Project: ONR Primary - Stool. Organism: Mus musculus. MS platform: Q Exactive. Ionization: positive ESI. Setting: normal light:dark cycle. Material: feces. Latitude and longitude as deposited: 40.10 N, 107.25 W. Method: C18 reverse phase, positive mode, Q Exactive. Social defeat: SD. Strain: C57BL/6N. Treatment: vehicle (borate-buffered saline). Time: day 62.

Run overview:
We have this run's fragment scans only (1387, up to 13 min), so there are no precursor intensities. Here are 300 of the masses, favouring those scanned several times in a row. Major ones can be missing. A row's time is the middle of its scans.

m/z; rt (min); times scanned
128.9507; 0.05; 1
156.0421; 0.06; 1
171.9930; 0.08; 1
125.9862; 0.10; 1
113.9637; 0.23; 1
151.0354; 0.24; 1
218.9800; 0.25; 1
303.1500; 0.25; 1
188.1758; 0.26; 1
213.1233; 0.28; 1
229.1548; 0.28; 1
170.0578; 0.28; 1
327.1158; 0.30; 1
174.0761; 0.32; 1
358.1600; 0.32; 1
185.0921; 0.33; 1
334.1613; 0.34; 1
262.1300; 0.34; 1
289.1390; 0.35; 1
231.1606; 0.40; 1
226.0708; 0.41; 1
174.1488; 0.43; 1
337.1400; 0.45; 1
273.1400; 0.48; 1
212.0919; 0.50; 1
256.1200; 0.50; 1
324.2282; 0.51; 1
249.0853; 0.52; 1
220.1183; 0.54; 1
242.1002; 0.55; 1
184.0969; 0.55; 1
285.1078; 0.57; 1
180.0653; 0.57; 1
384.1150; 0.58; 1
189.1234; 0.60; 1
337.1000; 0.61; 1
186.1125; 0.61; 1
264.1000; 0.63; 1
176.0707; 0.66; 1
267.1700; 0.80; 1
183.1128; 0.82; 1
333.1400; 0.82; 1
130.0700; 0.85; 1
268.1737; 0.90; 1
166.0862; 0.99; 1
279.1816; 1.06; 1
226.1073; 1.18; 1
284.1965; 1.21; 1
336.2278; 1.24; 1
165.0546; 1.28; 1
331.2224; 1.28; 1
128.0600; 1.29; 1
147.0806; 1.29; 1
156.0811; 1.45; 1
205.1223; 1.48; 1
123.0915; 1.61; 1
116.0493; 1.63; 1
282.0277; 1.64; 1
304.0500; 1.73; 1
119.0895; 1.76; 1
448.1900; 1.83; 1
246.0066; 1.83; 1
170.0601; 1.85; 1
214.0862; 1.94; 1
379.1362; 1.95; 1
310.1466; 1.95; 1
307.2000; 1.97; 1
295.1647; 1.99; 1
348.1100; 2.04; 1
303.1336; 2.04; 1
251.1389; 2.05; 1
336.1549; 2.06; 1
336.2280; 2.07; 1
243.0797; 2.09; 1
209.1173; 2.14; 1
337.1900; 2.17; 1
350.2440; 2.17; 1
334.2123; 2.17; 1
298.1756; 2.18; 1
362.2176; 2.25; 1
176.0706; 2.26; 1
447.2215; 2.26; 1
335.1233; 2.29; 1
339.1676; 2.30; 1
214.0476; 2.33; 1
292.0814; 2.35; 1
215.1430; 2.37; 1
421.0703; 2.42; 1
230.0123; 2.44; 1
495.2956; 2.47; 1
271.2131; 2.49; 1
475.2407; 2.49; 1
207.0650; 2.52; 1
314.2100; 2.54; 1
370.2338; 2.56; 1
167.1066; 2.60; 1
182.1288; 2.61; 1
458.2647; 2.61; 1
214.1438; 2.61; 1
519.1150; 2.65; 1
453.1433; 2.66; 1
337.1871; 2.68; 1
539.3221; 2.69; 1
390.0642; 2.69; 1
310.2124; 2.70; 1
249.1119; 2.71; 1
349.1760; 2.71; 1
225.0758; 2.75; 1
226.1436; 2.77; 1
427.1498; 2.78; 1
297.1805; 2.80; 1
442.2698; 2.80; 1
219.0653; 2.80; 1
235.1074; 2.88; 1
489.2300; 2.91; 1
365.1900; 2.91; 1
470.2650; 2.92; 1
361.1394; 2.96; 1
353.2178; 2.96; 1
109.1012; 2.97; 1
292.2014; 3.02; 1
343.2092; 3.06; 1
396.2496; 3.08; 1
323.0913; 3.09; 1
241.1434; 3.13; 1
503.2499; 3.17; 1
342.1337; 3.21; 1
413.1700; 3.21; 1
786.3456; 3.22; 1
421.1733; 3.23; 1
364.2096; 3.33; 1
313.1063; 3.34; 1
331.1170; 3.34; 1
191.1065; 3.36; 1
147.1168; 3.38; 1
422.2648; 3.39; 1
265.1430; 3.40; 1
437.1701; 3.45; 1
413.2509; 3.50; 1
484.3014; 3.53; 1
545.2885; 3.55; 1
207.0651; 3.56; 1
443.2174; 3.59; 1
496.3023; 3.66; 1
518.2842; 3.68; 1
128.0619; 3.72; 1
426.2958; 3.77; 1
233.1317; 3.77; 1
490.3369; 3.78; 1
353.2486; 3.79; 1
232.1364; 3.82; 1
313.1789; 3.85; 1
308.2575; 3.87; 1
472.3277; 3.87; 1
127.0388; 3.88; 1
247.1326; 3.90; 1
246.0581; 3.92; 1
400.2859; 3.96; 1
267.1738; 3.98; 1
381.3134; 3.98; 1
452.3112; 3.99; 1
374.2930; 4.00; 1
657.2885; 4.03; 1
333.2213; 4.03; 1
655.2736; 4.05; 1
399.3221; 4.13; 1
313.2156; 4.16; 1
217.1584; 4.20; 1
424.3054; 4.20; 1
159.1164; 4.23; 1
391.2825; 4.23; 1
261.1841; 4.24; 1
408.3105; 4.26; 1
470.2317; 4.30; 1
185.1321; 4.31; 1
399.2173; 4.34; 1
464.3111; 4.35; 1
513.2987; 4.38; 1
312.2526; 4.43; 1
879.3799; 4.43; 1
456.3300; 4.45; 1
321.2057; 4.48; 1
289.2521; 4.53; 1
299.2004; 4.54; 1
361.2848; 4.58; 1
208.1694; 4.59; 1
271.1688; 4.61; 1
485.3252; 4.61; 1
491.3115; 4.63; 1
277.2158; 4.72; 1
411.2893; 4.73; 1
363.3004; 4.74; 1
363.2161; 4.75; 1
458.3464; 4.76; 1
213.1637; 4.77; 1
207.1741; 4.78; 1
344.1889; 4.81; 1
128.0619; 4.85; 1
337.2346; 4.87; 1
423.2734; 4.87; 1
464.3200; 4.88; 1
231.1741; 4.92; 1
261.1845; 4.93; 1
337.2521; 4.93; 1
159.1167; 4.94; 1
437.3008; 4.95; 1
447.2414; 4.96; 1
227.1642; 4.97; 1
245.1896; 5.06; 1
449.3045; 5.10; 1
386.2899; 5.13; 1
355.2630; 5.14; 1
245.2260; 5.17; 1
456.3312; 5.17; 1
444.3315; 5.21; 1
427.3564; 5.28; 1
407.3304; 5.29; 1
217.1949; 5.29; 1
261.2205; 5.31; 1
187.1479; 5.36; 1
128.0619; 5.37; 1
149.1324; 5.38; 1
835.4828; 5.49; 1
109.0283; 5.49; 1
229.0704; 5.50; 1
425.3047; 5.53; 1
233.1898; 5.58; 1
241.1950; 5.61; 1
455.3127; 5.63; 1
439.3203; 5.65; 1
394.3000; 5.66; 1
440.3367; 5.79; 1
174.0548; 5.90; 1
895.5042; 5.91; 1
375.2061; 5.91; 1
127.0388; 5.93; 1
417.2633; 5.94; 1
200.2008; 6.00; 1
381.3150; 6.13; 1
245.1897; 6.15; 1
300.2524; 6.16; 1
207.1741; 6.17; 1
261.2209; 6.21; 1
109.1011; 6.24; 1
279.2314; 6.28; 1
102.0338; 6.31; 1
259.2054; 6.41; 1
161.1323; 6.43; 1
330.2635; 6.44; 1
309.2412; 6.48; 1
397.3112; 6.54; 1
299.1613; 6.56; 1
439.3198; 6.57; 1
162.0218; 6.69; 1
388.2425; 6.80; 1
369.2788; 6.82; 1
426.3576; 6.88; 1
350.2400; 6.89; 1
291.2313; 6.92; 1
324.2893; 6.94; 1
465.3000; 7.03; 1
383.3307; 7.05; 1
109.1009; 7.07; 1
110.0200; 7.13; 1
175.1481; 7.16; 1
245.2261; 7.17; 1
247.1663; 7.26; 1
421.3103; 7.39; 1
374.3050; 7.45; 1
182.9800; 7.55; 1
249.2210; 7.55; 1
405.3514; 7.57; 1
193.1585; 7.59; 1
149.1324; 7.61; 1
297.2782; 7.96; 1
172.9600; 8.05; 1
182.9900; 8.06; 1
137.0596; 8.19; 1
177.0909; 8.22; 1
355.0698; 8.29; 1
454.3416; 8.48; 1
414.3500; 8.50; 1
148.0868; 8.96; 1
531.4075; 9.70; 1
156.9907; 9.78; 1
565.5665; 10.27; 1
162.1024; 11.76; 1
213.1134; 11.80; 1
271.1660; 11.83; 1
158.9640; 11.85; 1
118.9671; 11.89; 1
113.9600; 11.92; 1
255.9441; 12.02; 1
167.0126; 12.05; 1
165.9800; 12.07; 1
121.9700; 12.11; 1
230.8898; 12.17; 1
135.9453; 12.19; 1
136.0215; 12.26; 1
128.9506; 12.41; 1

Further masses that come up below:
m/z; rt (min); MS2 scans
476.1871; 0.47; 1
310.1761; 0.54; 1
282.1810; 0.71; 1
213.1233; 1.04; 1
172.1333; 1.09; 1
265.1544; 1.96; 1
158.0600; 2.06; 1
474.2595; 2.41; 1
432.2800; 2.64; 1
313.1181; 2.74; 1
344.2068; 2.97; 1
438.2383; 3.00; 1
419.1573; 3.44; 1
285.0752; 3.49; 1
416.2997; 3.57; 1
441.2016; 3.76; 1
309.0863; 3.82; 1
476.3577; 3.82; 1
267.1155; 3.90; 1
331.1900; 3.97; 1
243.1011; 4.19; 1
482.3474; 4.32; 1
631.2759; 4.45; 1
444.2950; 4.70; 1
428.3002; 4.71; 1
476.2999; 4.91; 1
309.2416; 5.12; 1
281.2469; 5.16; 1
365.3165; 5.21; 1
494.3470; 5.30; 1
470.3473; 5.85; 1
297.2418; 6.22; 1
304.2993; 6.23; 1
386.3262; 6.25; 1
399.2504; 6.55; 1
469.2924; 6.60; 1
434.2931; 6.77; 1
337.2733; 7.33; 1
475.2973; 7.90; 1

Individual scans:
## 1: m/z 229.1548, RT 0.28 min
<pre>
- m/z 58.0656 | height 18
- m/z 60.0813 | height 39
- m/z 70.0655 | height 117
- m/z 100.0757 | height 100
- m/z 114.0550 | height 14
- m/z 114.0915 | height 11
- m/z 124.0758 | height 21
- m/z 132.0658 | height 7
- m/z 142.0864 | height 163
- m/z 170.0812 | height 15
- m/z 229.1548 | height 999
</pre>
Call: [M]+ of C11H21N2O3; best candidate, uncertain: Tmap, CC(C(=O)N1CCCC1C(=O)[O-])[N+](C)(C)C. Confidence 0.70.
Candidates for C11H20N2O3 [M]+, with the chance of each: 0.70 Tmap, CC(C(=O)N1CCCC1C(=O)[O-])[N+](C)(C)C; 0.30 none of these
Peak formulas, by exact mass: 58.0656 C3H8N+ (loss of C8H13NO3); 60.0813 C3H10N+ (loss of C8H11NO3); 70.0655 C4H8N+ (loss of C7H13NO3); 100.0757 C5H10NO+ (loss of C6H11NO2); 114.0550 C5H8NO2+ (loss of C6H13NO); 114.0915 C6H12NO+ (loss of C5H9NO2); 124.0758 C7H10NO+ (loss of C4H11NO2); 132.0658 C5H10NO3+ (loss of C6H11N); 142.0864 C7H12NO2+ (loss of C4H9NO); 170.0812 C8H12NO3+ (loss of C3H9N); 229.1548 precursor

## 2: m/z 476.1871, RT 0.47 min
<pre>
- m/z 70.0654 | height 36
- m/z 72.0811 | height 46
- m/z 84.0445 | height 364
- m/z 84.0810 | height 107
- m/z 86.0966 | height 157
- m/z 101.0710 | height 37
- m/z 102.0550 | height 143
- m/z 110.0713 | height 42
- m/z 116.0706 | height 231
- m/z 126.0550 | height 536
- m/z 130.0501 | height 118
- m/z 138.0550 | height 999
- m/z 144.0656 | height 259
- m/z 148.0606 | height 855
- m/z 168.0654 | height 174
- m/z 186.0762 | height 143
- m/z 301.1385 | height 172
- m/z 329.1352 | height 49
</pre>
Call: [M+H]+ of C19H29N3O11. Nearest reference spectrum (anNAM)-Ae, CC(=O)NC1C2OCC(O2)C(O)C1OC(C)C(=O)NC(C)C(=O)NC(CCC(=O)O)C(=O)O; the fit is partial, so an isomer is as likely.
Peak formulas, by exact mass: 84.0810 C5H10N+; 102.0550 C4H8NO2+; 116.0706 C5H10NO2+; 126.0550 C6H8NO2+; 130.0501 C5H8NO3+; 138.0550 C7H8NO2+; 144.0656 C6H10NO3+; 148.0606 C5H10NO4+; 168.0654 C8H10NO3+; 186.0762 C8H12NO4+; 301.1385 C13H21N2O6+ (loss of C6H9NO5); 329.1352 C14H21N2O7+ (loss of C5H9NO4)

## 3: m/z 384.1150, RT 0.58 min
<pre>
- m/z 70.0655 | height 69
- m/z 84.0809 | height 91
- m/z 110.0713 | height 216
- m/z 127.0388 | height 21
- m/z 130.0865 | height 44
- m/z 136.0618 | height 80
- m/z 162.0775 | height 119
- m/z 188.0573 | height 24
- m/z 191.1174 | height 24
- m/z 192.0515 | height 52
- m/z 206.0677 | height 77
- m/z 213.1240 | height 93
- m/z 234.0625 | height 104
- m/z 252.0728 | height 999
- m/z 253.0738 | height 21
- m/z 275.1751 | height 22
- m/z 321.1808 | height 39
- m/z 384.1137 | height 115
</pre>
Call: Level 3: C14H17N5O8 | [M+H]+ | S-N6-succinyladenosine or isomer | O=C(O)CC(Nc1ncnc2c1ncn2C1OC(CO)C(O)C1O)C(=O)O.
Peak formulas, by exact mass: 136.0618 C5H6N5+; 162.0775 C7H8N5+; 188.0573 C8H6N5O+ (loss of C6H12O7); 192.0515 C7H6N5O2+ (loss of C7H12O6); 206.0677 C8H8N5O2+ (loss of C6H10O6); 234.0625 C9H8N5O3+ (loss of C5H10O5); 252.0728 C9H10N5O4+ (loss of C5H8O4); 384.1137 precursor

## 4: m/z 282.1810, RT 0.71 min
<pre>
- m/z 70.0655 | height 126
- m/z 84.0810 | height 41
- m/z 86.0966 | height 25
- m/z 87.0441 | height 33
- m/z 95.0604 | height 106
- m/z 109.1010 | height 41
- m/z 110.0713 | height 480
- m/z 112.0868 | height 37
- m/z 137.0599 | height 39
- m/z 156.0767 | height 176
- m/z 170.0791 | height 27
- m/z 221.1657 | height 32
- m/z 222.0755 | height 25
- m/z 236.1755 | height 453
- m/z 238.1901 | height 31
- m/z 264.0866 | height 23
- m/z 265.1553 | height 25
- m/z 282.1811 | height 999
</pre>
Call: [M+H]+ of C14H23N3O3; probably 3-(1H-imidazol-5-yl)-2-(octanoylamino)propanoic acid, CCCCCCCC(=O)NC(Cc1cnc[nH]1)C(=O)O or a near isomer. Confidence 0.78.
Candidates for C14H23N3O3 [M+H]+, with the chance of each: 0.21 3-(1H-imidazol-5-yl)-2-(octanoylamino)propanoic acid, CCCCCCCC(=O)NC(Cc1cnc[nH]1)C(=O)O; 0.79 none of these
Peak formulas, by exact mass: 70.0655 C4H8N+; 84.0810 C5H10N+ (loss of C9H14N2O3); 86.0966 C5H12N+ (loss of C9H12N2O3); 87.0441 C4H7O2+ (loss of C10H17N3O); 95.0604 C5H7N2+ (loss of C9H17NO3); 109.1010 C8H13+ (loss of C6H11N3O3); 110.0713 C5H8N3+ (loss of C9H16O3); 112.0868 C5H10N3+ (loss of C9H14O3); 137.0599 C8H9O2+ (loss of C6H15N3O); 156.0767 C6H10N3O2+ (loss of C8H14O); 221.1657 C13H21N2O+ (loss of CH3NO2); 236.1755 C13H22N3O+ (loss of CH2O2); 265.1553 C14H21N2O3+ (loss of NH3); 282.1811 precursor

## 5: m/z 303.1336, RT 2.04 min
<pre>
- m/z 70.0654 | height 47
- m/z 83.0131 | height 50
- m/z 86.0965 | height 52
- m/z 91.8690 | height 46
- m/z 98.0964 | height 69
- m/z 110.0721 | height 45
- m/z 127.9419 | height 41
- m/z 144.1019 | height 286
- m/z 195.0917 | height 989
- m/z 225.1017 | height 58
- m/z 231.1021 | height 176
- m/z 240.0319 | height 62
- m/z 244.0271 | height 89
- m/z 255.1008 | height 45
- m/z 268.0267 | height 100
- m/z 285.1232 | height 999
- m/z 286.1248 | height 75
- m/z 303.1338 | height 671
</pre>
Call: [M+H]+ of C16H18N2O4; best candidate, uncertain: Aspergillspin B, OCC(O)C(O)CC(O)c1nccc2c1[nH]c1ccccc12. Confidence 0.52.
Candidates for C16H18N2O4 [M+H]+, with the chance of each: 0.52 Aspergillspin B, OCC(O)C(O)CC(O)c1nccc2c1[nH]c1ccccc12; 0.48 none of these
Peak formulas, by exact mass: 70.0654 C4H8N+; 83.0131 C4H3O2+; 86.0965 C5H12N+; 98.0964 C6H12N+; 144.1019 C7H14NO2+ (loss of C9H5NO2); 195.0917 C13H11N2+ (loss of C3H8O4); 225.1017 C14H13N2O+ (loss of C2H6O3); 231.1021 C14H15O3+ (loss of C2H4N2O); 285.1232 C16H17N2O3+ (loss of H2O); 303.1338 precursor

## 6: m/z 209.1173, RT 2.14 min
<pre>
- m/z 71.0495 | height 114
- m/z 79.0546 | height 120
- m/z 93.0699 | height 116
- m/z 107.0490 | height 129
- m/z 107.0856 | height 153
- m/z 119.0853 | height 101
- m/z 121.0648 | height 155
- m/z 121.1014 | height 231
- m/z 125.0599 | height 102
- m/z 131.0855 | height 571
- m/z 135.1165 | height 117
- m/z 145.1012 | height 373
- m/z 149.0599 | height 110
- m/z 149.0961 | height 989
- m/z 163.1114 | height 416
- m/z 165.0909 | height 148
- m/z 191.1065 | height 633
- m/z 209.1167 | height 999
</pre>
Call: Tentatively 12-hydroxyjasmonic acid, O=C(O)CC1CCC(=O)C1CC=CCCO or a related isomer (C12H18O4, [M+H-H2O]+). Confidence 0.64.
Candidates for C12H18O4 [M+H-H2O]+, with the chance of each: 0.23 12-hydroxyjasmonic acid, O=C(O)CC1CCC(=O)C1CC=CCCO; 0.06 4'-hydroxyjasmonic acid, CC(O)C=CCC1C(=O)CCC1CC(=O)O; 0.71 none of these
Peak formulas, by exact mass: 71.0495 C4H7O+ (loss of C8H10O2); 79.0546 C6H7+ (loss of C6H10O3); 93.0699 C7H9+ (loss of C5H8O3); 107.0490 C7H7O+ (loss of C5H10O2); 107.0856 C8H11+ (loss of C4H6O3); 119.0853 C9H11+ (loss of C3H6O3); 121.0648 C8H9O+ (loss of C4H8O2); 121.1014 C9H13+ (loss of C3H4O3); 125.0599 C7H9O2+ (loss of C5H8O); 131.0855 C10H11+ (loss of C2H6O3); 135.1165 C10H15+ (loss of C2H2O3); 145.1012 C11H13+ (loss of CH2O2 + H2O); 149.0599 C9H9O2+ (loss of C3H8O); 149.0961 C10H13O+ (loss of C2H4O2); 163.1114 C11H15O+ (loss of CH2O2); 165.0909 C10H13O2+ (loss of C2H4O); 191.1065 C12H15O2+ (loss of H2O); 209.1167 precursor

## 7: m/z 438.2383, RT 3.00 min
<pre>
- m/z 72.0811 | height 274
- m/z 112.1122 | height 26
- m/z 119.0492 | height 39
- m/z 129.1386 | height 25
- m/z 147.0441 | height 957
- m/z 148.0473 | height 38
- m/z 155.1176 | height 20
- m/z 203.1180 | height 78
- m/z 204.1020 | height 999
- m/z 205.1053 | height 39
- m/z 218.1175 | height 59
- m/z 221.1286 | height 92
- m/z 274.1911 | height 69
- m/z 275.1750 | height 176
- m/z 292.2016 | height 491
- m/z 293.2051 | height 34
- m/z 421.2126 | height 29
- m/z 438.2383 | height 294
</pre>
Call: Level 3: C25H31N3O4 | [M+H]+ | Dicoumaroyl Spermidine or isomer | O=C(C=Cc1ccc(O)cc1)NCCCCNCCCNC(=O)C=Cc1ccc(O)cc1.
Peak formulas, by exact mass: 72.0811 C4H10N+; 119.0492 C8H7O+; 129.1386 C7H17N2+; 147.0441 C9H7O2+; 203.1180 C12H15N2O+; 204.1020 C12H14NO2+; 221.1286 C12H17N2O2+; 274.1911 C16H24N3O+ (loss of C9H8O3); 275.1750 C16H23N2O2+ (loss of C9H9NO2); 292.2016 C16H26N3O2+ (loss of C9H6O2); 421.2126 C25H29N2O4+ (loss of NH3); 438.2383 precursor

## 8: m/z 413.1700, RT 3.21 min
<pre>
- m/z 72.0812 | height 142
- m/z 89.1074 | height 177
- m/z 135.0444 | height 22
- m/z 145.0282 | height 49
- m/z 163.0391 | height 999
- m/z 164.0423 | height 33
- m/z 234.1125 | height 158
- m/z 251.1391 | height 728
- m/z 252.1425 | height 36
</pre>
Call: [M+H]+ of C22H24N2O6; best candidate, uncertain: Dicaffeoylputrescine, O=C(C=Cc1ccc(O)c(O)c1)NCCCCNC(=O)C=Cc1ccc(O)c(O)c1. Confidence 0.65.
Candidates for C22H24N2O6 [M+H]+, with the chance of each: 0.65 Dicaffeoylputrescine, O=C(C=Cc1ccc(O)c(O)c1)NCCCCNC(=O)C=Cc1ccc(O)c(O)c1; 0.35 none of these
Peak formulas, by exact mass: 72.0812 C4H10N+; 89.1074 C4H13N2+; 145.0282 C9H5O2+; 163.0391 C9H7O3+; 234.1125 C13H16NO3+ (loss of C9H9NO3); 251.1391 C13H19N2O3+ (loss of C9H6O3)

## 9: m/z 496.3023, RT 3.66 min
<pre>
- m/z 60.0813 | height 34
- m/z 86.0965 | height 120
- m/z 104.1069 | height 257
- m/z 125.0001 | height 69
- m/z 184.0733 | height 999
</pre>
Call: Lipid PC 15:0 (C23H46NO8P, [M+H]+); chains and positions are not fixed. Confidence 0.95.
Peak formulas, by exact mass: 86.0965 C5H12N+; 104.1069 C5H14NO+; 125.0001 C2H6O4P+; 184.0733 C5H15NO4P+

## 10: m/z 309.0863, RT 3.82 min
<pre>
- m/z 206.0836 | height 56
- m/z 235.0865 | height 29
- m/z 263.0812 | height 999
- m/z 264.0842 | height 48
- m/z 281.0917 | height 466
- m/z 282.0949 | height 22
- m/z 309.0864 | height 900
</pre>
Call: [M+H]+ of C17H12N2O4, probably Flazin, O=C(O)c1cc2c([nH]c3ccccc32)c(-c2ccc(CO)o2)n1. Confidence 0.76.
Candidates for C17H12N2O4 [M+H]+, with the chance of each: 0.76 Flazin, O=C(O)c1cc2c([nH]c3ccccc32)c(-c2ccc(CO)o2)n1; 0.24 none of these
Peak formulas, by exact mass: 263.0812 C16H11N2O2+ (loss of CH2O2); 281.0917 C16H13N2O3+ (loss of CO); 309.0864 precursor

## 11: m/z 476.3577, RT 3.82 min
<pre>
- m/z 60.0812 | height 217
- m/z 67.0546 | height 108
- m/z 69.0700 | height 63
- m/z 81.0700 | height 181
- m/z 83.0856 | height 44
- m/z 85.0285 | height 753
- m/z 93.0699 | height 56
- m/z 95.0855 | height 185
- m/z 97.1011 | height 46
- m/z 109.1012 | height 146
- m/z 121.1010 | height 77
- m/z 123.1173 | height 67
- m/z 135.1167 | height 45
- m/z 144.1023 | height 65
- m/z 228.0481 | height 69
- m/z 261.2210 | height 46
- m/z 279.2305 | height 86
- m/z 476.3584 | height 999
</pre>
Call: Tentatively the lipid CAR 18:0;O3 (C25H49NO7, [M+H]+). Confidence 0.81.
Peak formulas, by exact mass: 60.0812 C3H10N+; 67.0546 C5H7+; 69.0700 C5H9+; 81.0700 C6H9+; 83.0856 C6H11+; 85.0285 C4H5O2+; 93.0699 C7H9+; 95.0855 C7H11+; 97.1011 C7H13+; 109.1012 C8H13+; 121.1010 C9H13+; 123.1173 C9H15+; 135.1167 C10H15+; 144.1023 C7H14NO2+; 261.2210 C18H29O+; 476.3584 precursor

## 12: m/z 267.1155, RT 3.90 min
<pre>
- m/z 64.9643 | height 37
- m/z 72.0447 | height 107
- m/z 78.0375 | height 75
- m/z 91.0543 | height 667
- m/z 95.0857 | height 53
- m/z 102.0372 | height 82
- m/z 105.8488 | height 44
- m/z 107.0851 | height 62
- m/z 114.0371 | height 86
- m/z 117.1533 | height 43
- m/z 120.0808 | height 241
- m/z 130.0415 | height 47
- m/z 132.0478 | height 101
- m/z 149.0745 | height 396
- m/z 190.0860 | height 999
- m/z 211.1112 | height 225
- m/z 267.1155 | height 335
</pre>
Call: [M+H]+ of C13H18N2O2S; best candidate, uncertain: 3-[(2-phenylacetyl)amino]-N-(2-sulfanylethyl)propanamide, O=C(CCNC(=O)Cc1ccccc1)NCCS. Confidence 0.63.
Candidates for C13H18N2O2S [M+H]+, with the chance of each: 0.63 3-[(2-phenylacetyl)amino]-N-(2-sulfanylethyl)propanamide, O=C(CCNC(=O)Cc1ccccc1)NCCS; 0.37 none of these
Peak formulas, by exact mass: 72.0447 C3H6NO+ (loss of C10H13NOS); 78.0375 C2H8NS+ (loss of C11H11NO2); 91.0543 C7H7+ (loss of C6H12N2O2S); 95.0857 C7H11+ (loss of C6H8N2O2S); 102.0372 C4H8NS+ (loss of C9H11NO2); 107.0851 C8H11+ (loss of C5H8N2O2S); 114.0371 C5H8NS+ (loss of C8H11NO2); 120.0808 C8H10N+ (loss of C5H9NO2S); 132.0478 C5H10NOS+ (loss of C8H9NO); 149.0745 C5H13N2OS+ (loss of C8H6O); 190.0860 C11H12NO2+ (loss of C2H7NS); 267.1155 precursor

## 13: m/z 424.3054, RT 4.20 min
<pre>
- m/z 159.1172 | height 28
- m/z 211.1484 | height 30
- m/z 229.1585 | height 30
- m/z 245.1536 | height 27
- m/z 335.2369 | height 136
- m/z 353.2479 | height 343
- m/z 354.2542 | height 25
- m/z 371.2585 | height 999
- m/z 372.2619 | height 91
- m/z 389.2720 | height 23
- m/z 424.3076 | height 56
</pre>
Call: [M+NH4]+ of C24H38O5; probably 3-Dehydrocholic acid, CC(CCC(=O)O)C1CCC2C3C(O)CC4CC(=O)CCC4(C)C3CC(O)C12C or a near isomer. Confidence 0.88. Likely class: Steroids and steroid derivatives.
Candidates for C24H38O5 [M+NH4]+, with the chance of each: 0.39 3-Dehydrocholic acid, CC(CCC(=O)O)C1CCC2C3C(O)CC4CC(=O)CCC4(C)C3CC(O)C12C; 0.61 none of these
Peak formulas, by exact mass: 335.2369 C24H31O+; 353.2479 C24H33O2+; 371.2585 C24H35O3+ (loss of 2 H2O + NH3); 424.3076 precursor

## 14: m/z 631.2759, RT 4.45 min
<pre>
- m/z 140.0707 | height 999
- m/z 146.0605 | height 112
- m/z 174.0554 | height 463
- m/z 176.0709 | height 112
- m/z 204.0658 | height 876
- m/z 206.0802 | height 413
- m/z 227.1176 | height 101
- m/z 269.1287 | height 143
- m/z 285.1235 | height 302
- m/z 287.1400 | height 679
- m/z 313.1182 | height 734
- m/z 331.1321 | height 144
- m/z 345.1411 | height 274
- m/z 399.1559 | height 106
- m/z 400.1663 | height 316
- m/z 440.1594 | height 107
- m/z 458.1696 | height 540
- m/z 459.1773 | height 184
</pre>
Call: [M+H]+ of C34H38N4O8; best candidate, uncertain: C=CC1=C(C)C(=Cc2[nH]c(C3c4[nH]c(CC5NC(=O)C(C)=C5CCO)c(C)c4C(=O)C3C(=O)OC)c(CCC(=O)O)c2C)NC1=O. Confidence 0.54.
Candidates for C34H38N4O8 [M+H]+, with the chance of each: 0.54 C=CC1=C(C)C(=Cc2[nH]c(C3c4[nH]c(CC5NC(=O)C(C)=C5CCO)c(C)c4C(=O)C3C(=O)OC)c(CCC(=O)O)c2C)NC1=O; 0.03 C=CC1=C(C)C(c2[nH]c(C3c4[nH]c(Cc5[nH]c(C=O)c(C)c5CCO)c(C)c4C(=O)C3C(=O)OC)c(CCC(=O)O)c2C)NC1=O; 0.43 none of these
Peak formulas, by exact mass: 140.0707 C7H10NO2+; 146.0605 C9H8NO+; 174.0554 C10H8NO2+; 176.0709 C10H10NO2+; 204.0658 C11H10NO3+; 206.0802 C9H10N4O2+•; 227.1176 C14H15N2O+; 269.1287 C16H17N2O2+; 285.1235 C16H17N2O3+; 287.1400 C16H19N2O3+; 313.1182 C17H17N2O4+; 331.1321 C22H19O3+; 345.1411 C13H21N4O7+; 399.1559 C21H23N2O6+; 400.1663 C24H22N3O3+; 440.1594 C26H22N3O4+ (loss of C8H17NO4); 458.1696 C26H24N3O5+ (loss of C8H15NO3); 459.1773 C23H27N2O8+ (loss of C11H12N2)

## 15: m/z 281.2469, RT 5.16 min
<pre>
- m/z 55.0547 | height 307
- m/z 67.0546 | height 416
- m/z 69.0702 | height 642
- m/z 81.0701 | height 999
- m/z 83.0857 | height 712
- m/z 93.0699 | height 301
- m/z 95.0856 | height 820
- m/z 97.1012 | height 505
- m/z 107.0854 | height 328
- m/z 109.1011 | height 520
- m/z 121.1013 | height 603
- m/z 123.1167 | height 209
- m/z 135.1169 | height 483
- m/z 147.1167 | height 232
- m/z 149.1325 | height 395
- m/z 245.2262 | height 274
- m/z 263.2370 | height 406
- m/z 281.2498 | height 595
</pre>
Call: Lipid FA 18:2 (C18H32O2, [M+H]+), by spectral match.
Peak formulas, by exact mass: 67.0546 C5H7+; 69.0702 C5H9+; 81.0701 C6H9+; 83.0857 C6H11+ (loss of C12H22O2); 93.0699 C7H9+ (loss of C11H24O2); 95.0856 C7H11+ (loss of C11H22O2); 97.1012 C7H13+ (loss of C11H20O2); 107.0854 C8H11+ (loss of C10H22O2); 109.1011 C8H13+ (loss of C10H20O2); 121.1013 C9H13+ (loss of C9H20O2); 123.1167 C9H15+ (loss of C9H18O2); 135.1169 C10H15+ (loss of C8H18O2); 147.1167 C11H15+; 149.1325 C11H17+ (loss of C7H16O2); 245.2262 C18H29+ (loss of 2 H2O); 263.2370 C18H31O+ (loss of H2O); 281.2498 precursor

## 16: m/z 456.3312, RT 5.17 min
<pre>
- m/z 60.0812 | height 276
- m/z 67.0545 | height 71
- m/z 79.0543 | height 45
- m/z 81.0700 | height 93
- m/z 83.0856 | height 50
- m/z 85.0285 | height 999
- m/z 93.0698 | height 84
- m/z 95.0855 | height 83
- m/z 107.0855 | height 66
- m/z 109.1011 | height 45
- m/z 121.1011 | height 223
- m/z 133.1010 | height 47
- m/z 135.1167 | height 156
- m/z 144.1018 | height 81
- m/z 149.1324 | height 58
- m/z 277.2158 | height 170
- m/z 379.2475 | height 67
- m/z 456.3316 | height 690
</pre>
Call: [M+H]+ of CAR 18:2;O2, C25H45NO6 (rule-based lipid annotation). Only the carbons, unsaturation and extra oxygens of the chain are known.
Peak formulas, by exact mass: 60.0812 C3H10N+; 67.0545 C5H7+; 79.0543 C6H7+; 81.0700 C6H9+; 83.0856 C6H11+; 85.0285 C4H5O2+; 93.0698 C7H9+; 95.0855 C7H11+; 107.0855 C8H11+; 109.1011 C8H13+; 121.1011 C9H13+; 133.1010 C10H13+; 135.1167 C10H15+; 144.1018 C7H14NO2+; 149.1324 C11H17+; 277.2158 C18H29O2+ (loss of C7H17NO4); 379.2475 C22H35O5+; 456.3316 precursor

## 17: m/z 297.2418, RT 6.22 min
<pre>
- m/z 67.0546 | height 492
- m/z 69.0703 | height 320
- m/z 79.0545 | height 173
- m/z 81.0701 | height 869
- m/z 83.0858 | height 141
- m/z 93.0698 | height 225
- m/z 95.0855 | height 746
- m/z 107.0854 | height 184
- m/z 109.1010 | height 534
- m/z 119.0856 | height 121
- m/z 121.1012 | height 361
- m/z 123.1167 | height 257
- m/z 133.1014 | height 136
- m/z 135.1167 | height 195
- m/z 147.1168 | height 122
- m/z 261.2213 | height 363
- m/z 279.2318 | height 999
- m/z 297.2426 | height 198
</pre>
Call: Tentatively the lipid FA 18:1;O2 (C18H34O4, [M+H-H2O]+). Confidence 0.55.
Peak formulas, by exact mass: 67.0546 C5H7+; 69.0703 C5H9+; 79.0545 C6H7+; 81.0701 C6H9+; 83.0858 C6H11+; 93.0698 C7H9+; 95.0855 C7H11+; 107.0854 C8H11+ (loss of C10H22O3); 109.1010 C8H13+ (loss of C10H20O3); 119.0856 C9H11+; 121.1012 C9H13+ (loss of C9H20O3); 123.1167 C9H15+ (loss of C9H18O3); 133.1014 C10H13+; 135.1167 C10H15+ (loss of C8H18O3); 147.1168 C11H15+; 261.2213 C18H29O+ (loss of 2 H2O); 279.2318 C18H31O2+ (loss of H2O); 297.2426 precursor

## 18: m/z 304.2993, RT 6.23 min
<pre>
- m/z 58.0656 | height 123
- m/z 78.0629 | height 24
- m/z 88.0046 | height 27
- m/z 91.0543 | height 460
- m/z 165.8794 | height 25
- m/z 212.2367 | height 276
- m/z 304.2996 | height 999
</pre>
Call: Benzododecinium, CCCCCCCCCCCC[N+](C)(C)Cc1ccccc1 or a close isomer (C21H38N, [M]+). Confidence 0.96.
Peak formulas, by exact mass: 58.0656 C3H8N+; 91.0543 C7H7+; 212.2367 C14H30N+ (loss of C7H8); 304.2996 precursor

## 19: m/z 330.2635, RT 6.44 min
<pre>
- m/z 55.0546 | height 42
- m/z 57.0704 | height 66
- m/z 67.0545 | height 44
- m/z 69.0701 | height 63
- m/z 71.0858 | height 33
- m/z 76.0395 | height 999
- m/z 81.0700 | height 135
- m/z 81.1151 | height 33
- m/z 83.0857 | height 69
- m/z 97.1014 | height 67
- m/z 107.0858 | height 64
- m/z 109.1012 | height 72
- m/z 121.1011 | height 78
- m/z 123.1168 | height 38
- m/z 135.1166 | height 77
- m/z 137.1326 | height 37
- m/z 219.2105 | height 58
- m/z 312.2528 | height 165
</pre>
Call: [M+H]+ of 3-hydroxyhexadecanoyl glycine (C18H35NO4); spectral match. CCCCCCCCCCCCCC(O)CC(=O)NCC(=O)O Branching and double-bond position are not determined by this spectrum.
Peak formulas, by exact mass: 55.0546 C4H7+; 57.0704 C4H9+; 67.0545 C5H7+; 69.0701 C5H9+; 71.0858 C5H11+; 76.0395 C2H6NO2+; 81.0700 C6H9+; 83.0857 C6H11+; 97.1014 C7H13+; 107.0858 C8H11+; 109.1012 C8H13+; 121.1011 C9H13+; 123.1168 C9H15+; 135.1166 C10H15+; 137.1326 C10H17+ (loss of C8H19NO4); 219.2105 C16H27+; 312.2528 C18H34NO3+ (loss of H2O)

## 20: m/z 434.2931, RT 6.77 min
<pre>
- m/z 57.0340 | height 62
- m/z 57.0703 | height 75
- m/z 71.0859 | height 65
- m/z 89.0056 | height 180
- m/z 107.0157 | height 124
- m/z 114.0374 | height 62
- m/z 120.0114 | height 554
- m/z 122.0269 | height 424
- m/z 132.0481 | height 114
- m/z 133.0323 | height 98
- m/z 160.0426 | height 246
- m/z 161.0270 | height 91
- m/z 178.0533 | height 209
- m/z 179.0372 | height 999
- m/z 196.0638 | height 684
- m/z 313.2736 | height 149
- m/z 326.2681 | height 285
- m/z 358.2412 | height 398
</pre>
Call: Tentatively CCCCCCCCCCCCCCCC(=O)NC(CSCC(O)CO)C(=O)O or a related isomer (C22H43NO5S, [M+H]+). Confidence 0.51.
Peak formulas, by exact mass: 57.0340 C3H5O+; 57.0703 C4H9+; 71.0859 C5H11+; 89.0056 C3H5OS+; 107.0157 C3H7O2S+; 114.0374 C5H8NS+; 120.0114 C3H6NO2S+; 122.0269 C3H8NO2S+; 132.0481 C5H10NOS+; 133.0323 C5H9O2S+; 160.0426 C6H10NO2S+; 161.0270 C6H9O3S+; 178.0533 C6H12NO3S+; 179.0372 C6H11O4S+; 196.0638 C6H14NO4S+; 313.2736 C19H37O3+ (loss of C3H7NO2S); 326.2681 C19H36NO3+ (loss of C3H8O2S); 358.2412 C19H36NO3S+ (loss of C3H8O2)

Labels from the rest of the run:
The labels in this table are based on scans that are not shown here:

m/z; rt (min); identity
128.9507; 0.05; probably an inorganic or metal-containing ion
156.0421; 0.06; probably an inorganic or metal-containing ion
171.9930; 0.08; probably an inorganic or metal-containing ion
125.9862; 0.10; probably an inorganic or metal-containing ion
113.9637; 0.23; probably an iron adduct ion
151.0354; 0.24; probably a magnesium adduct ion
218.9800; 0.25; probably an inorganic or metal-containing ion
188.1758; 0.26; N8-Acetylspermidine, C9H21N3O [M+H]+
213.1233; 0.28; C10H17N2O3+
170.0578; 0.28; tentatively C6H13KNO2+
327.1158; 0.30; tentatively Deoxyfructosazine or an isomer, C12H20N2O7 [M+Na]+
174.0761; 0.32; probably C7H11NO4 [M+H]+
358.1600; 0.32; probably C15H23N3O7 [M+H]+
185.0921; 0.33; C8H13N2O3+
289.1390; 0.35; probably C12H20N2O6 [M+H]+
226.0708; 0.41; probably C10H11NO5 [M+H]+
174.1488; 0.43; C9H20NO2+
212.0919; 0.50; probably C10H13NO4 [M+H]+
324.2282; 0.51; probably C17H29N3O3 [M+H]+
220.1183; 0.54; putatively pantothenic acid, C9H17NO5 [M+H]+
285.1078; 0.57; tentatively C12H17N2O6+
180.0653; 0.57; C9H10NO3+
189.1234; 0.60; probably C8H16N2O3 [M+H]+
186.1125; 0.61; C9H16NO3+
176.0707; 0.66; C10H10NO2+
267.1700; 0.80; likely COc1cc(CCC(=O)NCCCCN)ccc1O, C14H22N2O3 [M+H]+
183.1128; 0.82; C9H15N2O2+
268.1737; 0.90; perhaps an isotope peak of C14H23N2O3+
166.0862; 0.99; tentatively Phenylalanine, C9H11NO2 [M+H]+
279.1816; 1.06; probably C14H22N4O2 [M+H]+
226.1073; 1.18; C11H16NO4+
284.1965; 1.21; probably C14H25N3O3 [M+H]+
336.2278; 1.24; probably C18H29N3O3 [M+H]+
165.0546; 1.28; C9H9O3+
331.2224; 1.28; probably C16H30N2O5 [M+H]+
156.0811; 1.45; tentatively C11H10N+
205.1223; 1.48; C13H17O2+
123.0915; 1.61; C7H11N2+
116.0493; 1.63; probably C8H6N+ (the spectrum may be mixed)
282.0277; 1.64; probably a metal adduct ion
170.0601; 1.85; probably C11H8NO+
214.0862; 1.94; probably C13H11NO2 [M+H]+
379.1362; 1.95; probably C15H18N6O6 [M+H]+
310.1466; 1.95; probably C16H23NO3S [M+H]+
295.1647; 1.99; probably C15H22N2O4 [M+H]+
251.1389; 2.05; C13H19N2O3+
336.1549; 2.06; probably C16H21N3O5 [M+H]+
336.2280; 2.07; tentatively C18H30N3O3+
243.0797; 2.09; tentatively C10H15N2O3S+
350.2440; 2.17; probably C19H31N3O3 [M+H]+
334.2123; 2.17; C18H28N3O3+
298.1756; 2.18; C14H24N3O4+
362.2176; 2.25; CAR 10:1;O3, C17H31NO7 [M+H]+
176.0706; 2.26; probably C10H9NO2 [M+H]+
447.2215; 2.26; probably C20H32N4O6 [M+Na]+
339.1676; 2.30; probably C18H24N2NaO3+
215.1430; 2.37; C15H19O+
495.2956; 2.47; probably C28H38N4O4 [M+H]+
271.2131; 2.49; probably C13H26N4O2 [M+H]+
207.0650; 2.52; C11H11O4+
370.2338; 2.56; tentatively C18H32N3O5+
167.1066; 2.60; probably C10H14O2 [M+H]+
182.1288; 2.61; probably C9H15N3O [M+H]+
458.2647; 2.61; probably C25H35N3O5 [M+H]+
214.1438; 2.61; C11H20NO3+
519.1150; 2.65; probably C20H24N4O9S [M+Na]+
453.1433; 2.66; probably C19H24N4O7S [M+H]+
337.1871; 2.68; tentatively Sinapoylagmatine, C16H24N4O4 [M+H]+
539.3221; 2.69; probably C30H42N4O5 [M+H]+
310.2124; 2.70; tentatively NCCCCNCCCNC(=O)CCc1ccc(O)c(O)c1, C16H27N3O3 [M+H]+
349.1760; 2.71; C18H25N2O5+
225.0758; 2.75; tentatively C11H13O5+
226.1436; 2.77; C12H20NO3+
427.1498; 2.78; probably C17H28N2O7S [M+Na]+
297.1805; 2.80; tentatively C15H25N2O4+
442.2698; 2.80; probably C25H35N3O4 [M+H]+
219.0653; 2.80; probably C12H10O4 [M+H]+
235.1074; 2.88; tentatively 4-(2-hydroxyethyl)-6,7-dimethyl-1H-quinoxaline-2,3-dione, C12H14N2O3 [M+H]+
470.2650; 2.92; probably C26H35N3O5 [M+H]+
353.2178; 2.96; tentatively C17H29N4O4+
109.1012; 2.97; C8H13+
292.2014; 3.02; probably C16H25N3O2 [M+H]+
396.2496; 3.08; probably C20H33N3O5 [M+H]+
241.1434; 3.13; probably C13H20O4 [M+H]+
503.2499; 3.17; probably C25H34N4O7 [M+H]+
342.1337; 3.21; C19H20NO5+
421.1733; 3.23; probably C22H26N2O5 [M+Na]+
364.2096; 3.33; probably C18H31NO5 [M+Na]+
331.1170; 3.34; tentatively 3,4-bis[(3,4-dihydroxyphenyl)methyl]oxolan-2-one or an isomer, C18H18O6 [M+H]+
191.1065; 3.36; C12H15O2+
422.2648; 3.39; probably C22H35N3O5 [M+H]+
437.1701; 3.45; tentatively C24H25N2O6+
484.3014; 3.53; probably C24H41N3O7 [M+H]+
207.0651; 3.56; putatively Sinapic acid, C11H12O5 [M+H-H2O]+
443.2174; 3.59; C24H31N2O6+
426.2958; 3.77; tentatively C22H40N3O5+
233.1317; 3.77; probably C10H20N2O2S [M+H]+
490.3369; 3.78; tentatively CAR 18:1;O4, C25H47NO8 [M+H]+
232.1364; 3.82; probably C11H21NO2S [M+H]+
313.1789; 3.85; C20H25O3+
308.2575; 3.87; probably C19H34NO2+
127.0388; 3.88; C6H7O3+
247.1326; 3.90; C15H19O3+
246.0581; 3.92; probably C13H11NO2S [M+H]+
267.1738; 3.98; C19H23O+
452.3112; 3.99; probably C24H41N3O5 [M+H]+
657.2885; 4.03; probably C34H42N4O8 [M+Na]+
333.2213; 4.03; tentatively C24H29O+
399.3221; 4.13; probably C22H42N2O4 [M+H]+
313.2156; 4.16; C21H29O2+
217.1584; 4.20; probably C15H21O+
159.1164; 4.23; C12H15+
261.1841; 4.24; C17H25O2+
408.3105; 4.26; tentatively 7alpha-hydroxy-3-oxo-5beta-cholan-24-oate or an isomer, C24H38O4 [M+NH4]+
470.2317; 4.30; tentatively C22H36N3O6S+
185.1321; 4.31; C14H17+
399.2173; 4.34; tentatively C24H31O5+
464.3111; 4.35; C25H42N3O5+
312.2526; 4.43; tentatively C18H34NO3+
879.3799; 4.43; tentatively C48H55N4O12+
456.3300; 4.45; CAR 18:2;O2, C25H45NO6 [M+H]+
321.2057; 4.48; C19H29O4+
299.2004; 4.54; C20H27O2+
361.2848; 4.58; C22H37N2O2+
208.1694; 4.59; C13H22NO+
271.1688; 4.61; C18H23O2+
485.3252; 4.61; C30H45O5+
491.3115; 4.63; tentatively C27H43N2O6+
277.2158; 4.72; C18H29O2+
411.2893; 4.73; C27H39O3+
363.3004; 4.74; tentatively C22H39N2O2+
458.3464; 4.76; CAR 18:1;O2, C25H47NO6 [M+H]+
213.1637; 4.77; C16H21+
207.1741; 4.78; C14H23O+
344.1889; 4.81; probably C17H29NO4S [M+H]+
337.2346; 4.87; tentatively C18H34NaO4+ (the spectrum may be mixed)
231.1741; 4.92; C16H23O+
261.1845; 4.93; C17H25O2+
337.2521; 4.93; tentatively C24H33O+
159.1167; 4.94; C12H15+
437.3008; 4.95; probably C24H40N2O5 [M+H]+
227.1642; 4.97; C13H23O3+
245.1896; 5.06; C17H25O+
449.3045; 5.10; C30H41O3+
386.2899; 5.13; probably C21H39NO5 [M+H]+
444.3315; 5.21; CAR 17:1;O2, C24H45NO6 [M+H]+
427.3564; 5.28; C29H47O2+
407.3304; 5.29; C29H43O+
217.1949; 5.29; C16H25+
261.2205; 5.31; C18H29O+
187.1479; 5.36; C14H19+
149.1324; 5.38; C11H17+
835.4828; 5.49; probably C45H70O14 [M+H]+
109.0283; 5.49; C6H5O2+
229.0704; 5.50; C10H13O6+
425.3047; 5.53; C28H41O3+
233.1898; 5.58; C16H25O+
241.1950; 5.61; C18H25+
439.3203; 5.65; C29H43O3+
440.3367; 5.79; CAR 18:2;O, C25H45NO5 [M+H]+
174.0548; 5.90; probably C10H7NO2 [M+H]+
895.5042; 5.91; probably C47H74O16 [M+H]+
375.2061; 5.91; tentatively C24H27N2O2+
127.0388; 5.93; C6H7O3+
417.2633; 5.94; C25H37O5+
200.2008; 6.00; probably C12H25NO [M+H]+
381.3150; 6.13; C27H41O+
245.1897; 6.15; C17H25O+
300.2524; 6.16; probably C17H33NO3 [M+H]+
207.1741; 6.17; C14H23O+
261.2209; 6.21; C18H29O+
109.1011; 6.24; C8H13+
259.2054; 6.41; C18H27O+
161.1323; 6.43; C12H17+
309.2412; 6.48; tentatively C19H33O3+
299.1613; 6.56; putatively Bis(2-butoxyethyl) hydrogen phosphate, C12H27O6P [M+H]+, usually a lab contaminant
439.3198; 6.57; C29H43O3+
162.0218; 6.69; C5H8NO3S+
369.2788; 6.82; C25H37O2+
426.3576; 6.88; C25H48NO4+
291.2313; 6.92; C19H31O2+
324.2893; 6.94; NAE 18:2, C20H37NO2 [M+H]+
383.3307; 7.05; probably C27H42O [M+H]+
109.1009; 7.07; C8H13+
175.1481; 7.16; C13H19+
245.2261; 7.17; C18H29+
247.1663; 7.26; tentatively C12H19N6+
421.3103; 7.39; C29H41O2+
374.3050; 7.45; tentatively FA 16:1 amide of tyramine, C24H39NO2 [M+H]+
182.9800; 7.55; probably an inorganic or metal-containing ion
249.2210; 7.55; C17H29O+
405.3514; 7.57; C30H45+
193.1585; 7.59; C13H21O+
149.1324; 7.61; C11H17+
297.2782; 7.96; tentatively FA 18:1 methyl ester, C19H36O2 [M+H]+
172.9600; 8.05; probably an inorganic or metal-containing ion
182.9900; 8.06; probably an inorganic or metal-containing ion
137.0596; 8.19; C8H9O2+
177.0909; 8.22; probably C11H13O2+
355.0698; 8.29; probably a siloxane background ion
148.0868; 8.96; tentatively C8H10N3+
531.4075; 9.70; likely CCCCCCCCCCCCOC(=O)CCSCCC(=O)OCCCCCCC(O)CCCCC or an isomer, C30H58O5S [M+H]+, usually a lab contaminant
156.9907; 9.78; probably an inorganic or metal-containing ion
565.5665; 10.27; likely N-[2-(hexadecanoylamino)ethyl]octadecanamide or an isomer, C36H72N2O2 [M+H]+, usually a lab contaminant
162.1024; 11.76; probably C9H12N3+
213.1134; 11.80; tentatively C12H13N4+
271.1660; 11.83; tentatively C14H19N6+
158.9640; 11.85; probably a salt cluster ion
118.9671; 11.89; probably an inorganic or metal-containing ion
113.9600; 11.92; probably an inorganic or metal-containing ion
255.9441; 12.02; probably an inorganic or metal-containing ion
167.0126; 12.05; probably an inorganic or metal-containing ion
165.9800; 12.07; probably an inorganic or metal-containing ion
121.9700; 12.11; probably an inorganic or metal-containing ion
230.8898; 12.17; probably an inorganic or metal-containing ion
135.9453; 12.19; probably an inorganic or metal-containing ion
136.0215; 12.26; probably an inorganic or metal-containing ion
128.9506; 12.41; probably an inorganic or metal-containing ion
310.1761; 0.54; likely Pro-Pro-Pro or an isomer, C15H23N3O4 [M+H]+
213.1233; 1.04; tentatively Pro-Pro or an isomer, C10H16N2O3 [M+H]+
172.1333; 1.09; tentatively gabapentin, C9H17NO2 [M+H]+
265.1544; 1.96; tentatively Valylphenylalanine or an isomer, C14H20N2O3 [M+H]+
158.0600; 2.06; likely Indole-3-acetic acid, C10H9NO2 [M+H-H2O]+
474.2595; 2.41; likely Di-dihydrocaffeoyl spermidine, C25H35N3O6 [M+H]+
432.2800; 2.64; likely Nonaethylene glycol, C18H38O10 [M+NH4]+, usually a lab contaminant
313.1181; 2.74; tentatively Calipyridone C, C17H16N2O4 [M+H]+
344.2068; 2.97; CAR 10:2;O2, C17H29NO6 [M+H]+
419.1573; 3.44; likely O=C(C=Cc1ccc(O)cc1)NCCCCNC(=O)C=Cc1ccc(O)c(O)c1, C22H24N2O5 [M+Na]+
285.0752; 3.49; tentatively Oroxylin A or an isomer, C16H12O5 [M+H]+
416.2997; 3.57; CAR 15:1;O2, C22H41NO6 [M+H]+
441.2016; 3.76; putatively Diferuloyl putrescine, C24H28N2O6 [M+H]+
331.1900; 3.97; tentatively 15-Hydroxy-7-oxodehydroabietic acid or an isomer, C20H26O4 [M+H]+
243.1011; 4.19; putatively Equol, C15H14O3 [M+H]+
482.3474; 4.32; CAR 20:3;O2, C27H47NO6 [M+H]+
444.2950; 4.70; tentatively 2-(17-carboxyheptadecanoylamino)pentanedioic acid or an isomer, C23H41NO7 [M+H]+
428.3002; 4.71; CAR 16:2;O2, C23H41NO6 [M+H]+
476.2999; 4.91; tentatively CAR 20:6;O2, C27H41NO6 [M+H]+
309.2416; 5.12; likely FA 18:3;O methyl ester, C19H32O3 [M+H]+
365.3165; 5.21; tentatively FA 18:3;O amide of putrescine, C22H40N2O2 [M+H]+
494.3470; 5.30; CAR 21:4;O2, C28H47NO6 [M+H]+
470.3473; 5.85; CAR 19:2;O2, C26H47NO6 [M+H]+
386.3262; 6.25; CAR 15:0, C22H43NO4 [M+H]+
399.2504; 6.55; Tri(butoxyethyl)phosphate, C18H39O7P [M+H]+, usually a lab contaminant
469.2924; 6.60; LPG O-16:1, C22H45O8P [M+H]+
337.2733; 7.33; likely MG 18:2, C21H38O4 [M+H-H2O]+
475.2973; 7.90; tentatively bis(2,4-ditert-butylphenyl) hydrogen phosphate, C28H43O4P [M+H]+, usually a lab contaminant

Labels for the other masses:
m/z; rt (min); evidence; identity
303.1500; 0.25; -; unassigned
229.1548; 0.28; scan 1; tentatively Tmap, C11H21N2O3 [M]+
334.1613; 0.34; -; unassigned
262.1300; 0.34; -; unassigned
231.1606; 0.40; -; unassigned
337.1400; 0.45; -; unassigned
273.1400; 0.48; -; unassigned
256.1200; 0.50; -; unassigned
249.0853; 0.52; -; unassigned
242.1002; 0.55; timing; probably [M+Na]+ of the molecule that gives 220.1183 (putatively pantothenic acid)
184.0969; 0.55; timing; probably [M+H-2H2O]+ of the molecule that gives 220.1183 (putatively pantothenic acid)
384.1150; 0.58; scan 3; tentatively S-N6-succinyladenosine or an isomer, C14H17N5O8 [M+H]+
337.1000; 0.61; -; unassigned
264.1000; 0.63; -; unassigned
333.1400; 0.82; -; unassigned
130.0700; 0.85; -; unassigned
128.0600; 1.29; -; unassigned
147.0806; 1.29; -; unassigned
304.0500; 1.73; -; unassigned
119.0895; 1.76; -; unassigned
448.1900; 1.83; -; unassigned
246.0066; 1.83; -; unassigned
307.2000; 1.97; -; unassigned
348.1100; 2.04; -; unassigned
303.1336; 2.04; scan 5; tentatively Aspergillspin B, C16H18N2O4 [M+H]+
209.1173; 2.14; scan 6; tentatively 12-hydroxyjasmonic acid or an isomer, C12H18O4 [M+H-H2O]+
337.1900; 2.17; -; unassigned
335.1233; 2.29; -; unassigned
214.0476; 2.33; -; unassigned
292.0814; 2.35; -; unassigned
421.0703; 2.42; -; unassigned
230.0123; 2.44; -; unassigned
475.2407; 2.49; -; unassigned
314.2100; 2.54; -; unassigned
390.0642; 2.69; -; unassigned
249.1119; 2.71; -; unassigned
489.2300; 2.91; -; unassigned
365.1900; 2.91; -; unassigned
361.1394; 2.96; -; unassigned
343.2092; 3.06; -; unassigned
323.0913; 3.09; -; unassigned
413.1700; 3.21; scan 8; tentatively Dicaffeoylputrescine, C22H24N2O6 [M+H]+
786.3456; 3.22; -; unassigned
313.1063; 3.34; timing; probably [M+H-H2O]+ of the molecule that gives 331.1170 (C18H18O6)
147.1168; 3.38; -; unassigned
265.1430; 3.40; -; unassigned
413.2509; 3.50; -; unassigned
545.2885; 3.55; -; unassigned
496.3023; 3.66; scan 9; PC 15:0, C23H46NO8P [M+H]+
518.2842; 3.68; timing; probably [M+Na]+ of the molecule that gives 496.3023 (PC 15:0)
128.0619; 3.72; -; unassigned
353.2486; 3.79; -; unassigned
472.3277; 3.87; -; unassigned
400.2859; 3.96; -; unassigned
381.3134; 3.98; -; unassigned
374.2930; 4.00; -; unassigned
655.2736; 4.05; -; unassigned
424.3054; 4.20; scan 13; likely 3-Dehydrocholic acid or an isomer, C24H38O5 [M+NH4]+
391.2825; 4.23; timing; probably [M+H]+ of the molecule that gives 408.3105 (tentatively 7alpha-hydroxy-3-oxo-5beta-cholan-24-oate or an isomer)
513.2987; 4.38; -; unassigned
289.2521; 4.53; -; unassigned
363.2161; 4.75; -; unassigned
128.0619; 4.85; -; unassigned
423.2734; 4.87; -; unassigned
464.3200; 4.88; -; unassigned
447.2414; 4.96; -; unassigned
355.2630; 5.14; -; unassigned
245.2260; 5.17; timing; probably [M+H-2H2O]+ of the molecule that gives 281.2469 (putatively FA 18:2)
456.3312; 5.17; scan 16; CAR 18:2;O2, C25H45NO6 [M+H]+
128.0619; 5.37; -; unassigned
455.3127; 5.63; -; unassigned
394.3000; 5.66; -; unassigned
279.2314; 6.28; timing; probably [M+H-2H2O]+ of the molecule that gives 297.2418 (tentatively FA 18:1;O2)
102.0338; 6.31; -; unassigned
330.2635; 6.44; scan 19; putatively 3-hydroxyhexadecanoyl glycine or an isomer, C18H35NO4 [M+H]+
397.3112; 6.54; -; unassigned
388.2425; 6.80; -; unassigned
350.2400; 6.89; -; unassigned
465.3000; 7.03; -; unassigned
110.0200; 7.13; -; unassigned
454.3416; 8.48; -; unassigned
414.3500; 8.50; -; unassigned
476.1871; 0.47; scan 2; tentatively (anNAM)-Ae or an isomer, C19H29N3O11 [M+H]+
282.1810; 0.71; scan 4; likely 3-(1H-imidazol-5-yl)-2-(octanoylamino)propanoic acid or an isomer, C14H23N3O3 [M+H]+
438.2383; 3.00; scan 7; tentatively Dicoumaroyl Spermidine or an isomer, C25H31N3O4 [M+H]+
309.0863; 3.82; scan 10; likely Flazin, C17H12N2O4 [M+H]+
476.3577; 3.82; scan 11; tentatively CAR 18:0;O3, C25H49NO7 [M+H]+
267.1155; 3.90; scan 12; tentatively 3-[(2-phenylacetyl)amino]-N-(2-sulfanylethyl)propanamide, C13H18N2O2S [M+H]+
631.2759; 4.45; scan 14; tentatively C=CC1=C(C)C(=Cc2[nH]c(C3c4[nH]c(CC5NC(=O)C(C)=C5CCO)c(C)c4C(=O)C3C(=O)OC)c(CCC(=O)O)c2C)NC1=O, C34H38N4O8 [M+H]+
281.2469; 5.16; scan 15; putatively FA 18:2, C18H32O2 [M+H]+
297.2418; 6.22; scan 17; tentatively FA 18:1;O2, C18H34O4 [M+H-H2O]+
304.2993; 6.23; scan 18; Benzododecinium or an isomer, C21H38N [M]+, usually a lab contaminant
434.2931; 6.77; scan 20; tentatively CCCCCCCCCCCCCCCC(=O)NC(CSCC(O)CO)C(=O)O or an isomer, C22H43NO5S [M+H]+

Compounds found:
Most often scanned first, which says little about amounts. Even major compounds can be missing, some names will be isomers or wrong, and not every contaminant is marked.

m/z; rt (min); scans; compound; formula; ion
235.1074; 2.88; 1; tentatively 4-(2-hydroxyethyl)-6,7-dimethyl-1H-quinoxaline-2,3-dione; C12H14N2O3; [M+H]+
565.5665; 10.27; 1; likely N-[2-(hexadecanoylamino)ethyl]octadecanamide or an isomer, usually a lab contaminant; C36H72N2O2; [M+H]+
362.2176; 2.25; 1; CAR 10:1;O3; C17H31NO7; [M+H]+
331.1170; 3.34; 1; tentatively 3,4-bis[(3,4-dihydroxyphenyl)methyl]oxolan-2-one or an isomer; C18H18O6; [M+H]+
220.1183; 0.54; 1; putatively pantothenic acid; C9H17NO5; [M+H]+
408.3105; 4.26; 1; tentatively 7alpha-hydroxy-3-oxo-5beta-cholan-24-oate or an isomer; C24H38O4; [M+NH4]+
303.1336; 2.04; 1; tentatively Aspergillspin B; C16H18N2O4; [M+H]+
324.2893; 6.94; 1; NAE 18:2; C20H37NO2; [M+H]+
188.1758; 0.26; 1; N8-Acetylspermidine; C9H21N3O; [M+H]+
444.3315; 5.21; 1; CAR 17:1;O2; C24H45NO6; [M+H]+
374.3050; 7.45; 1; tentatively FA 16:1 amide of tyramine; C24H39NO2; [M+H]+
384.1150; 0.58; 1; tentatively S-N6-succinyladenosine or an isomer; C14H17N5O8; [M+H]+
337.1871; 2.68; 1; tentatively Sinapoylagmatine; C16H24N4O4; [M+H]+
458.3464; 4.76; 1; CAR 18:1;O2; C25H47NO6; [M+H]+
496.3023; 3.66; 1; PC 15:0; C23H46NO8P; [M+H]+
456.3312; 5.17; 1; CAR 18:2;O2; C25H45NO6; [M+H]+
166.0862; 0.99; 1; tentatively Phenylalanine; C9H11NO2; [M+H]+
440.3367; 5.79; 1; CAR 18:2;O; C25H45NO5; [M+H]+
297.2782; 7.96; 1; tentatively FA 18:1 methyl ester; C19H36O2; [M+H]+
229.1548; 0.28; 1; tentatively Tmap; C11H21N2O3; [M]+
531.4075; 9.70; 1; likely CCCCCCCCCCCCOC(=O)CCSCCC(=O)OCCCCCCC(O)CCCCC or an isomer, usually a lab contaminant; C30H58O5S; [M+H]+
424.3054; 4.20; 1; likely 3-Dehydrocholic acid or an isomer; C24H38O5; [M+NH4]+
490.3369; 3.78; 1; tentatively CAR 18:1;O4; C25H47NO8; [M+H]+
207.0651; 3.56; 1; putatively Sinapic acid; C11H12O5; [M+H-H2O]+
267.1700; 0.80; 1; likely COc1cc(CCC(=O)NCCCCN)ccc1O; C14H22N2O3; [M+H]+
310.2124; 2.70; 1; tentatively NCCCCNCCCNC(=O)CCc1ccc(O)c(O)c1; C16H27N3O3; [M+H]+
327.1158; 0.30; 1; tentatively Deoxyfructosazine or an isomer; C12H20N2O7; [M+Na]+
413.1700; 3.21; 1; tentatively Dicaffeoylputrescine; C22H24N2O6; [M+H]+
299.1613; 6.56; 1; putatively Bis(2-butoxyethyl) hydrogen phosphate, usually a lab contaminant; C12H27O6P; [M+H]+
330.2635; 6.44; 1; putatively 3-hydroxyhexadecanoyl glycine or an isomer; C18H35NO4; [M+H]+
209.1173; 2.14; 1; tentatively 12-hydroxyjasmonic acid or an isomer; C12H18O4; [M+H-H2O]+
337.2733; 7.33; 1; likely MG 18:2; C21H38O4; [M+H-H2O]+
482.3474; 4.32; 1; CAR 20:3;O2; C27H47NO6; [M+H]+
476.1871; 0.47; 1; tentatively (anNAM)-Ae or an isomer; C19H29N3O11; [M+H]+
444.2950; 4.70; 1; tentatively 2-(17-carboxyheptadecanoylamino)pentanedioic acid or an isomer; C23H41NO7; [M+H]+
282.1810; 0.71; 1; likely 3-(1H-imidazol-5-yl)-2-(octanoylamino)propanoic acid or an isomer; C14H23N3O3; [M+H]+
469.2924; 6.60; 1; LPG O-16:1; C22H45O8P; [M+H]+
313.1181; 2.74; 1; tentatively Calipyridone C; C17H16N2O4; [M+H]+
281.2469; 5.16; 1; putatively FA 18:2; C18H32O2; [M+H]+
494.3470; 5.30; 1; CAR 21:4;O2; C28H47NO6; [M+H]+
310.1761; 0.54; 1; likely Pro-Pro-Pro or an isomer; C15H23N3O4; [M+H]+
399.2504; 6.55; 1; Tri(butoxyethyl)phosphate, usually a lab contaminant; C18H39O7P; [M+H]+
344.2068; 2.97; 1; CAR 10:2;O2; C17H29NO6; [M+H]+
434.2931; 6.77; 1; tentatively CCCCCCCCCCCCCCCC(=O)NC(CSCC(O)CO)C(=O)O or an isomer; C22H43NO5S; [M+H]+
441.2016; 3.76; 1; putatively Diferuloyl putrescine; C24H28N2O6; [M+H]+
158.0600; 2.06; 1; likely Indole-3-acetic acid; C10H9NO2; [M+H-H2O]+
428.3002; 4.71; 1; CAR 16:2;O2; C23H41NO6; [M+H]+
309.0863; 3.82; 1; likely Flazin; C17H12N2O4; [M+H]+
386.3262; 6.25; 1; CAR 15:0; C22H43NO4; [M+H]+
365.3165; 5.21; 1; tentatively FA 18:3;O amide of putrescine; C22H40N2O2; [M+H]+
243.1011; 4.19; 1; putatively Equol; C15H14O3; [M+H]+
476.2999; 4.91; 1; tentatively CAR 20:6;O2; C27H41NO6; [M+H]+
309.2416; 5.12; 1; likely FA 18:3;O methyl ester; C19H32O3; [M+H]+
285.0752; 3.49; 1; tentatively Oroxylin A or an isomer; C16H12O5; [M+H]+
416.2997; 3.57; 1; CAR 15:1;O2; C22H41NO6; [M+H]+
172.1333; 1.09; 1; tentatively gabapentin; C9H17NO2; [M+H]+
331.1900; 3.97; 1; tentatively 15-Hydroxy-7-oxodehydroabietic acid or an isomer; C20H26O4; [M+H]+
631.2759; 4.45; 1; tentatively C=CC1=C(C)C(=Cc2[nH]c(C3c4[nH]c(CC5NC(=O)C(C)=C5CCO)c(C)c4C(=O)C3C(=O)OC)c(CCC(=O)O)c2C)NC1=O; C34H38N4O8; [M+H]+
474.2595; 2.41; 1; likely Di-dihydrocaffeoyl spermidine; C25H35N3O6; [M+H]+
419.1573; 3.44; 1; likely O=C(C=Cc1ccc(O)cc1)NCCCCNC(=O)C=Cc1ccc(O)c(O)c1; C22H24N2O5; [M+Na]+
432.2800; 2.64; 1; likely Nonaethylene glycol, usually a lab contaminant; C18H38O10; [M+NH4]+
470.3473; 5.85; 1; CAR 19:2;O2; C26H47NO6; [M+H]+
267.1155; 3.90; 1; tentatively 3-[(2-phenylacetyl)amino]-N-(2-sulfanylethyl)propanamide; C13H18N2O2S; [M+H]+
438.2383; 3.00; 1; tentatively Dicoumaroyl Spermidine or an isomer; C25H31N3O4; [M+H]+
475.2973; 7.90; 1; tentatively bis(2,4-ditert-butylphenyl) hydrogen phosphate, usually a lab contaminant; C28H43O4P; [M+H]+
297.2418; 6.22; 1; tentatively FA 18:1;O2; C18H34O4; [M+H-H2O]+
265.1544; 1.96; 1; tentatively Valylphenylalanine or an isomer; C14H20N2O3; [M+H]+
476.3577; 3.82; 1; tentatively CAR 18:0;O3; C25H49NO7; [M+H]+
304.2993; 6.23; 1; Benzododecinium or an isomer, usually a lab contaminant; C21H38N; [M]+
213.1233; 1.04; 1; tentatively Pro-Pro or an isomer; C10H16N2O3; [M+H]+